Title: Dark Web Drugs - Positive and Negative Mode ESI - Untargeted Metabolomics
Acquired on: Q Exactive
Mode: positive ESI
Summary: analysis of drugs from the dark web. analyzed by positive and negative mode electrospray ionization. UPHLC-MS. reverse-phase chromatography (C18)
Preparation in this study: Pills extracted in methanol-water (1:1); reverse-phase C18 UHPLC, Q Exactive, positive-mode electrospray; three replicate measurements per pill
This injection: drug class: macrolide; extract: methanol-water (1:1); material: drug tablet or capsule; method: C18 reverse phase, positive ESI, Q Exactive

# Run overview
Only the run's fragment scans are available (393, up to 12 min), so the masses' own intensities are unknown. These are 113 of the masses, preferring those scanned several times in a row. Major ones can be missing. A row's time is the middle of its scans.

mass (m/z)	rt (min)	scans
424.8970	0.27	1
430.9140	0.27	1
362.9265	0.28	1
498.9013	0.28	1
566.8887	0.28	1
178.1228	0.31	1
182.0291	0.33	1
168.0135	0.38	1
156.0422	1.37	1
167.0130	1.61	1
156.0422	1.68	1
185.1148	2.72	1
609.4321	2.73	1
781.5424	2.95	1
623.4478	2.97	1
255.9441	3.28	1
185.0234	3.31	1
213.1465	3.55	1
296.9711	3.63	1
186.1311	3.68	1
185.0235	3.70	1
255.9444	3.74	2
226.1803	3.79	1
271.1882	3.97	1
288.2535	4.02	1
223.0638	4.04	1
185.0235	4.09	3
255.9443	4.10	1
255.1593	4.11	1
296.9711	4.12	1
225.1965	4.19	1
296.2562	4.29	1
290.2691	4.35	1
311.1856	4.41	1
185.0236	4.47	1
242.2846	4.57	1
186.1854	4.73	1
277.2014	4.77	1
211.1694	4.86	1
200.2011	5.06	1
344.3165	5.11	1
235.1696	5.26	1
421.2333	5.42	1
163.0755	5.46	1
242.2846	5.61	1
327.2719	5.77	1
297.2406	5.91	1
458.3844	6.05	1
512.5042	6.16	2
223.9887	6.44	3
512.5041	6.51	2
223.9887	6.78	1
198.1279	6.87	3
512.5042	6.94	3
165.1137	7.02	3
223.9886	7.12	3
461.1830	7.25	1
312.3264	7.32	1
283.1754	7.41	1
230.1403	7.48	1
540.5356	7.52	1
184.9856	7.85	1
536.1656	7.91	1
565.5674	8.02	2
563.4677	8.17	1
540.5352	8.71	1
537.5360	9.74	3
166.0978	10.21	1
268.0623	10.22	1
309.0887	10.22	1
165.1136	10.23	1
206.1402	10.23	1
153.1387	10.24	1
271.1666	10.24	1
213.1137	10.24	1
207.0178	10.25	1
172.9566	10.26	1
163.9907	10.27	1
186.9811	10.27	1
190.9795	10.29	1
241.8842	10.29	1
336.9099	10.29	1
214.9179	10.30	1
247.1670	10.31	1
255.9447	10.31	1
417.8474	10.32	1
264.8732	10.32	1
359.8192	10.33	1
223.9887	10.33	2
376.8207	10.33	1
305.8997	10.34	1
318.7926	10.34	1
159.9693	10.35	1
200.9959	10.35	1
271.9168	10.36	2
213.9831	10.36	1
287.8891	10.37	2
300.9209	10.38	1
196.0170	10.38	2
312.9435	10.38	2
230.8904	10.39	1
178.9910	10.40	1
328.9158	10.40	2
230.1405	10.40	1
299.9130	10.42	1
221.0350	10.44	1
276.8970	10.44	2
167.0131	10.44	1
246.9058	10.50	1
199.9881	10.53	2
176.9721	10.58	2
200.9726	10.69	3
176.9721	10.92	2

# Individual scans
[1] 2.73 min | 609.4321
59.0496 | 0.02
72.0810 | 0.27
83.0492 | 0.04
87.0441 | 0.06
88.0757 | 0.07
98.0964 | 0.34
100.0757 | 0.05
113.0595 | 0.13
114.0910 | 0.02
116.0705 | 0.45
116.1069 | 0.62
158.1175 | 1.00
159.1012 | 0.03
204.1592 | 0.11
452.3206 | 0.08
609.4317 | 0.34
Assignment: Likely formula C30H60N2O10 ([M+H]+, ion C30H61N2O10+). (p = 0.81).
Peaks: 72.0810 = C4H10N+; 87.0441 = C4H7O2+; 88.0757 = C4H10NO+; 98.0964 = C6H12N+; 100.0757 = C5H10NO+; 113.0595 = C6H9O2+; 116.0705 = C5H10NO2+; 116.1069 = C6H14NO+; 158.1175 = C8H16NO2+; 204.1592 = C10H22NO3+; 452.3206 = C22H46NO8+ (C8H15NO2 lost); 609.4317 = precursor
Possible structures for C30H60N2O10 [M+H]+ (probability): 18% CCC(O)C(C)(O)C(O)C(C)N(C)CC(C)CC(C)(O)C(OC1OC(C)CC(N(C)C)C1O)C(C)C(O)C(C)C(=O)O; 82% none of these

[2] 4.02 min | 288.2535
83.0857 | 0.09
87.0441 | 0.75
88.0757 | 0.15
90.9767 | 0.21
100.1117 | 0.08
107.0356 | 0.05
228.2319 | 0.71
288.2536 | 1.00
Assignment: Likely formula C16H33NO3 ([M+H]+, ion C16H34NO3+). (p = 0.93).
Peaks: 83.0857 = C6H11+; 87.0441 = C4H7O2+; 88.0757 = C4H10NO+; 100.1117 = C6H14N+ (C10H20O3 lost); 228.2319 = C14H30NO+ (C2H4O2 lost); 288.2536 = precursor
Possible structures for C16H33NO3 [M+H]+ (probability): 20% CCCCCCCCCCN(CCO)CCOC(C)=O (in silico); 80% none of these

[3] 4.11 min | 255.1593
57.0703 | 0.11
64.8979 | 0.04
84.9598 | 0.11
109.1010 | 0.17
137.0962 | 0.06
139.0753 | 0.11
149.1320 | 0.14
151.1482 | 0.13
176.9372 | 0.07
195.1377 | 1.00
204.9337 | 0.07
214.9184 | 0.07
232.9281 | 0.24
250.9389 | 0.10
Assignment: Likely formula C14H22O4 ([M+H]+, ion C14H23O4+). (p = 0.90).
Peaks: 57.0703 = C4H9+ (C10H14O4 lost); 109.1010 = C8H13+ (C6H10O4 lost); 137.0962 = C9H13O+ (C5H10O3 lost); 139.0753 = C8H11O2+ (C6H12O2 lost); 149.1320 = C11H17+ (C3H6O4 lost); 151.1482 = C11H19+ (C3H4O4 lost); 195.1377 = C12H19O2+ (C2H4O2 lost)

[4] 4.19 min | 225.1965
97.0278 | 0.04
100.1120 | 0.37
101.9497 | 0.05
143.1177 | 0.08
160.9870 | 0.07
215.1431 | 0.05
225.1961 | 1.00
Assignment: Likely Dicyclohexylurea, O=C(NC1CCCCC1)NC1CCCCC1 (C13H24N2O, [M+H]+). A better scan would help confirm this. (p = 0.88).
Peaks: 100.1120 = C6H14N+ (*NC1CCCCC1); 143.1177 = C7H15N2O+ (*NC(=O)NC1CCCCC1); 225.1961 = precursor
Possible structures for C13H24N2O [M+H]+ (probability): 88% Dicyclohexylurea, O=C(NC1CCCCC1)NC1CCCCC1; 12% none of these

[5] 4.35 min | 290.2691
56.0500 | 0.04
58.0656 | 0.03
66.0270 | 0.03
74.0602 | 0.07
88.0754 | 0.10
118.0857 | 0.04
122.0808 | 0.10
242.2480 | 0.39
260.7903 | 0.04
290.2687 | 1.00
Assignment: Likely formula C16H35NO3 ([M+H]+, ion C16H36NO3+). (p = 0.88).
Peaks: 56.0500 = C3H6N+; 58.0656 = C3H8N+; 74.0602 = C3H8NO+; 88.0754 = C4H10NO+; 118.0857 = C5H12NO2+ (C11H24O lost); 122.0808 = C4H12NO3+ (C12H24 lost); 242.2480 = C15H32NO+ (CH4O2 lost); 290.2687 = precursor
Possible structures for C16H35NO3 [M+H]+ (probability): 49% N,N-bis(2-hydroxyethyl)dodecan-1-amine oxide, CCCCCCCCCCCC[N+]([O-])(CCO)CCO; 51% none of these

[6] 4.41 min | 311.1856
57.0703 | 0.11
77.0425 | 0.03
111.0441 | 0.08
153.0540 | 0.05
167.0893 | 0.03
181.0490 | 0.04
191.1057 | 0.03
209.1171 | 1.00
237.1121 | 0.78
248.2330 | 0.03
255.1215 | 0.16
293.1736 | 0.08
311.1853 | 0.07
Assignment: Likely formula C17H26O5 ([M+H]+, ion C17H27O5+). (p = 0.83).
Peaks: 57.0703 = C4H9+; 111.0441 = C6H7O2+; 153.0540 = C8H9O3+ (C9H18O2 lost); 181.0490 = C9H9O4+ (C8H18O lost); 209.1171 = C12H17O3+ (C5H10O2 lost); 237.1121 = C13H17O4+ (C4H10O lost); 255.1215 = C13H19O5+ (C4H8 lost); 293.1736 = C17H25O4+ (H2O lost); 311.1853 = precursor

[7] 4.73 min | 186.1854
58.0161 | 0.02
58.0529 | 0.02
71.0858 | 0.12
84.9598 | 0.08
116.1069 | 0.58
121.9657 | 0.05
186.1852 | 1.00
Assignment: Likely formula C11H23NO ([M+H]+, ion C11H24NO+). (p = 0.96).
Peaks: 71.0858 = C5H11+ (C6H13NO lost); 116.1069 = C6H14NO+ (C5H10 lost); 186.1852 = precursor
Possible structures for C11H23NO [M+H]+ (probability): 12% CCC(C)CNC(=O)C(C)C(C)C (in silico); 8% N-[(2S)-2-methylbutyl]hexanamide, CCCCCC(=O)NCC(C)CC; 8% 3-methyl-N-(2-methylbutyl)pentanamide, CCC(C)CNC(=O)CC(C)CC; 7% N-pentylhexanamide, CCCCCNC(=O)CCCCC; 65% none of these

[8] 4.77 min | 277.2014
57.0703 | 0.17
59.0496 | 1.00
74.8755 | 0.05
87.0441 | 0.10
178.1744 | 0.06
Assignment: Likely formula C14H28O5 ([M+H]+, ion C14H29O5+). (p = 0.98).
Peaks: 57.0703 = C4H9+; 59.0496 = C3H7O+; 87.0441 = C4H7O2+ (C10H22O3 lost)

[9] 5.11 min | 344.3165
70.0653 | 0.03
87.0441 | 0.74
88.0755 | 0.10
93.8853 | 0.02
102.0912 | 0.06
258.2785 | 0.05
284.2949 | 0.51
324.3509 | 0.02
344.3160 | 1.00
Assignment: Likely formula C20H41NO3 ([M+H]+, ion C20H42NO3+). (p = 0.90).
Peaks: 87.0441 = C4H7O2+; 88.0755 = C4H10NO+; 102.0912 = C5H12NO+; 258.2785 = C16H36NO+ (C4H6O2 lost); 284.2949 = C18H38NO+ (C2H4O2 lost); 344.3160 = precursor
Possible structures for C20H41NO3 [M+H]+ (probability): 19% CCCCCCCCCCCCCCN(CCO)CCOC(C)=O (in silico); 81% none of these

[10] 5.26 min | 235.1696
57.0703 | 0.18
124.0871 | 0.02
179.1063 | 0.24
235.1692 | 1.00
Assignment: Tentatively 3,5-Ditert-butyl-4-hydroxybenzaldehyde, CC(C)(C)c1cc(C=O)cc(C(C)(C)C)c1O or a related isomer (C15H22O2, [M+H]+). (p = 0.52).
Peaks: 57.0703 = C4H9+ (C11H14O2 lost); 179.1063 = C11H15O2+ (C4H8 lost); 235.1692 = precursor
Possible structures for C15H22O2 [M+H]+ (probability): 48% 3,5-Ditert-butyl-4-hydroxybenzaldehyde, CC(C)(C)c1cc(C=O)cc(C(C)(C)C)c1O; 13% 3,5-Di-tert-butylsalicylaldehyde, CC(C)(C)c1cc(C=O)c(O)c(C(C)(C)C)c1; 13% 1-(4-butoxyphenyl)pentan-1-one, CCCCOc1ccc(C(=O)CCCC)cc1; 26% none of these

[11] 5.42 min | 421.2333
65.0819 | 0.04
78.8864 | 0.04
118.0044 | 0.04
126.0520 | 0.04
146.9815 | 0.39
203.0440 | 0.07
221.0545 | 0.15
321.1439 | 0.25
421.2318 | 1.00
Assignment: Likely formula C18H39O7P ([M+Na]+, ion C18H39NaO7P+). (p = 0.99). Likely class: Organic phosphoric acids and derivatives.
Peaks: 146.9815 = C2H5NaO4P+; 203.0440 = C6H13NaO4P+; 221.0545 = C6H15NaO5P+; 321.1439 = C12H27NaO6P+ (C6H12O lost); 421.2318 = precursor
Possible structures for C18H39O7P [M+Na]+ (probability): 17% Tri(butoxyethyl)phosphate, CCCCOCCOP(=O)(OCCOCCCC)OCCOCCCC; 83% none of these

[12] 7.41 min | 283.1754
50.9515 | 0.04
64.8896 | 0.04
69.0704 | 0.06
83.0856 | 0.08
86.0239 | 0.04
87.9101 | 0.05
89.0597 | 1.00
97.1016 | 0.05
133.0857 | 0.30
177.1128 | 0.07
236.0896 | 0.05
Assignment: Likely Hexaethylene glycol, OCCOCCOCCOCCOCCOCCO (C12H26O7, [M+H]+). (p = 0.90). Likely class: Organooxygen compounds.
Peaks: 69.0704 = C5H9+; 83.0856 = C6H11+; 89.0597 = C4H9O2+ (*CCOCCO); 97.1016 = C7H13+; 133.0857 = C6H13O3+ (*CCOCCOCCO); 177.1128 = C8H17O4+ (*CCOCCOCCOCCO)
Possible structures for C12H26O7 [M+H]+ (probability): 90% Hexaethylene glycol, OCCOCCOCCOCCOCCOCCO; 10% none of these

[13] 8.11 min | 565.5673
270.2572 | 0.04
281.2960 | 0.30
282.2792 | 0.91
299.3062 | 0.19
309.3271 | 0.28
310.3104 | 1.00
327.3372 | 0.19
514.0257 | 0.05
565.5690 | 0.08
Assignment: Likely N-[2-(hexadecanoylamino)ethyl]octadecanamide, CCCCCCCCCCCCCCCCCC(=O)NCCNC(=O)CCCCCCCCCCCCCCC or a close isomer (C36H72N2O2, [M+H]+). (p = 0.73). Likely class: Fatty Acyls.
Peaks: 281.2960 = C18H37N2+; 282.2792 = C18H36NO+; 299.3062 = C18H39N2O+; 309.3271 = C20H41N2+; 310.3104 = C20H40NO+; 327.3372 = C20H43N2O+; 565.5690 = precursor

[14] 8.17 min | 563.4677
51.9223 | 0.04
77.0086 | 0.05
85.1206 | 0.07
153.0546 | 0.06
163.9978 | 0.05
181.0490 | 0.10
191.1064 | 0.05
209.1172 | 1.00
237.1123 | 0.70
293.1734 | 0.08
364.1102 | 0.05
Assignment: Likely formula C35H62O5 ([M+H]+, ion C35H63O5+). (p = 0.95).
Peaks: 153.0546 = C8H9O3+; 181.0490 = C9H9O4+; 191.1064 = C12H15O2+; 209.1172 = C12H17O3+; 237.1123 = C13H17O4+; 293.1734 = C17H25O4+

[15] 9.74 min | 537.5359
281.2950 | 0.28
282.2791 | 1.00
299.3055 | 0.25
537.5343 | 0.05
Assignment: Likely N-[2-(hexadecanoylamino)ethyl]hexadecanamide, CCCCCCCCCCCCCCCC(=O)NCCNC(=O)CCCCCCCCCCCCCCC or a close isomer (C34H68N2O2, [M+H]+). (p = 0.73). Likely class: Fatty Acyls.
Peaks: 281.2950 = C18H37N2+; 282.2791 = C18H36NO+; 299.3055 = C18H39N2O+; 537.5343 = precursor

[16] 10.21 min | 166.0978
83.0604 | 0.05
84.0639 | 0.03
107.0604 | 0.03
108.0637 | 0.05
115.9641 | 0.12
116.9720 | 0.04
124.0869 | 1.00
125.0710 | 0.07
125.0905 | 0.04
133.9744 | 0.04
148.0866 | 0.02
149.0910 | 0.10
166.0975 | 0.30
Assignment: Likely formula C8H11N3O ([M+H]+, ion C8H12N3O+). (p = 0.96).
Peaks: 83.0604 = C4H7N2+ (C4H5NO lost); 124.0869 = C6H10N3+ (C2H2O lost); 125.0710 = C6H9N2O+ (C2H3N lost); 166.0975 = precursor
Possible structures for C8H11N3O [M+H]+ (probability): 5% N-(4,6-dimethylpyrimidin-2-yl)acetamide, CC(=O)Nc1nc(C)cc(C)n1; 5% N-(2,5-dimethylpyrimidin-4-yl)acetamide, CC(=O)Nc1nc(C)ncc1C (in silico); 90% none of these

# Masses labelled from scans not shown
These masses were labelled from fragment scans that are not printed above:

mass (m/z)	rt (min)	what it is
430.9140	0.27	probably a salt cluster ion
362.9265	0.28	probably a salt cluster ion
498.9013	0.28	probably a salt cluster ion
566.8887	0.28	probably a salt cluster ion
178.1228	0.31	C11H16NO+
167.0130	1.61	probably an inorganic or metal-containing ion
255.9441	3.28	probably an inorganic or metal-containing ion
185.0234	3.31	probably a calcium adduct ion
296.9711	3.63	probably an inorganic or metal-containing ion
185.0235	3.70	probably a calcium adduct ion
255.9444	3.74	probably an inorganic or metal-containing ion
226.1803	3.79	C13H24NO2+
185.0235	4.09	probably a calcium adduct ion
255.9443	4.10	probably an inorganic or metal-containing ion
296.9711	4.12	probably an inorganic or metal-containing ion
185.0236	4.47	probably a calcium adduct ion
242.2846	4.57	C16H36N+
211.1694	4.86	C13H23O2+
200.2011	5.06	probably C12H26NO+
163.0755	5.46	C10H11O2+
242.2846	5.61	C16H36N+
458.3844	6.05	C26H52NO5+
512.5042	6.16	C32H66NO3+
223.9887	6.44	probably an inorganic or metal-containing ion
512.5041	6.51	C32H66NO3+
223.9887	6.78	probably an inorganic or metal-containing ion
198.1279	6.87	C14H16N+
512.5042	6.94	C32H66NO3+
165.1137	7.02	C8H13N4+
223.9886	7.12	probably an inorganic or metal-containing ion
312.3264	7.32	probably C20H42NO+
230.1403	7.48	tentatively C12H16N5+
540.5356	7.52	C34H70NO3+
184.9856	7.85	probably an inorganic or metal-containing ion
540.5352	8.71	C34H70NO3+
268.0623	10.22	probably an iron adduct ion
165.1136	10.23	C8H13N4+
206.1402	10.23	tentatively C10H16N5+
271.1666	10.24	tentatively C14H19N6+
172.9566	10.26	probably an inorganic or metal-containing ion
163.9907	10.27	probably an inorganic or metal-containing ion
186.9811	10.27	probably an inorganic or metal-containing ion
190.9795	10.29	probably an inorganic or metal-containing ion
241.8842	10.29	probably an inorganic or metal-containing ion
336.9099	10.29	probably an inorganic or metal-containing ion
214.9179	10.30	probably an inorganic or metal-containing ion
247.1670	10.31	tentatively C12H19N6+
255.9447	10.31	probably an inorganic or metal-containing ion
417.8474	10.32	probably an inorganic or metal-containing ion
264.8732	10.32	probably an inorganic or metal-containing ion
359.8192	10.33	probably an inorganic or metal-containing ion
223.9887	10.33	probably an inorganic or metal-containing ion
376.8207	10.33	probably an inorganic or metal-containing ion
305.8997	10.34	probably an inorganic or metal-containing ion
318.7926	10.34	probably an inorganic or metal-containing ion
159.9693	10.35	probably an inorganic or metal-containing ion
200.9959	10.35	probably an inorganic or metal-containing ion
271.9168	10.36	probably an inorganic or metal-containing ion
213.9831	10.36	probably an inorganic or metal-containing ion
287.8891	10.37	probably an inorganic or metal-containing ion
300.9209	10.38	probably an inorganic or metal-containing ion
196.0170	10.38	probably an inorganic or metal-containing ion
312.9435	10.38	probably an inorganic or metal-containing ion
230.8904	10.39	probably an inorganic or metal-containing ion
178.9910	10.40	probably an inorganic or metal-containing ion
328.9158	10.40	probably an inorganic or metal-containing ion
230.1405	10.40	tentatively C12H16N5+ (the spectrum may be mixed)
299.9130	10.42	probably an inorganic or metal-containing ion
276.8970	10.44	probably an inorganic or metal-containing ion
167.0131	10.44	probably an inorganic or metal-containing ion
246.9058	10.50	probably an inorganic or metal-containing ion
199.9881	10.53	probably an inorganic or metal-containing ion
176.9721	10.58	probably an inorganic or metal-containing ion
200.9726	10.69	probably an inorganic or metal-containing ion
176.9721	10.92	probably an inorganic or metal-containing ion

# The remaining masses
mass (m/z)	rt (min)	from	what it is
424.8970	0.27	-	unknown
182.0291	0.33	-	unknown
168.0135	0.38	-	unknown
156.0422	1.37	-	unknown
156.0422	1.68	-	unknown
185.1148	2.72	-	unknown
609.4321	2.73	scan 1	probably C30H60N2O10 [M+H]+
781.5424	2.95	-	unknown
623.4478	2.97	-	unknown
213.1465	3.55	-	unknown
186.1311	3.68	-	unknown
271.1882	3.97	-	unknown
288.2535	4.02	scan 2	probably C16H33NO3 [M+H]+
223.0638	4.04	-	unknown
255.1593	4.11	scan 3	probably C14H22O4 [M+H]+
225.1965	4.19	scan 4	likely Dicyclohexylurea, C13H24N2O [M+H]+, usually a lab contaminant
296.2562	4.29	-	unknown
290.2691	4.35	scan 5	probably C16H35NO3 [M+H]+
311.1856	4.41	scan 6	probably C17H26O5 [M+H]+
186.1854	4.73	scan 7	probably C11H23NO [M+H]+
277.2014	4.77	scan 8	probably C14H28O5 [M+H]+
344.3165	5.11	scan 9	probably C20H41NO3 [M+H]+
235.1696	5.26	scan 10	tentatively 3,5-Ditert-butyl-4-hydroxybenzaldehyde or an isomer, C15H22O2 [M+H]+, usually a lab contaminant
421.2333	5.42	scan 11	probably C18H39O7P [M+Na]+
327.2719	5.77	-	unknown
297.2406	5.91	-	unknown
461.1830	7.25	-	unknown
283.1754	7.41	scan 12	likely Hexaethylene glycol, C12H26O7 [M+H]+, usually a lab contaminant
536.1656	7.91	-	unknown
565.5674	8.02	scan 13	likely N-[2-(hexadecanoylamino)ethyl]octadecanamide or an isomer, C36H72N2O2 [M+H]+, usually a lab contaminant
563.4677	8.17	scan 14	probably C35H62O5 [M+H]+
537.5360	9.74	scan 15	likely N-[2-(hexadecanoylamino)ethyl]hexadecanamide or an isomer, C34H68N2O2 [M+H]+, usually a lab contaminant
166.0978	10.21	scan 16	probably C8H11N3O [M+H]+
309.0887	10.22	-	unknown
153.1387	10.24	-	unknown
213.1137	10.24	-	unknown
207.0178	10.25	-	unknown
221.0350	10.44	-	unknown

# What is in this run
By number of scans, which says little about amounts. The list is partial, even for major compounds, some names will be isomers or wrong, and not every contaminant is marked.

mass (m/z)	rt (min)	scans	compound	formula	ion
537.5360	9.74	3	likely N-[2-(hexadecanoylamino)ethyl]hexadecanamide or an isomer, usually a lab contaminant	C34H68N2O2	[M+H]+
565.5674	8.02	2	likely N-[2-(hexadecanoylamino)ethyl]octadecanamide or an isomer, usually a lab contaminant	C36H72N2O2	[M+H]+
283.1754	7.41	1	likely Hexaethylene glycol, usually a lab contaminant	C12H26O7	[M+H]+
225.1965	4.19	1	likely Dicyclohexylurea, usually a lab contaminant	C13H24N2O	[M+H]+
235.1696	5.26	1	tentatively 3,5-Ditert-butyl-4-hydroxybenzaldehyde or an isomer, usually a lab contaminant	C15H22O2	[M+H]+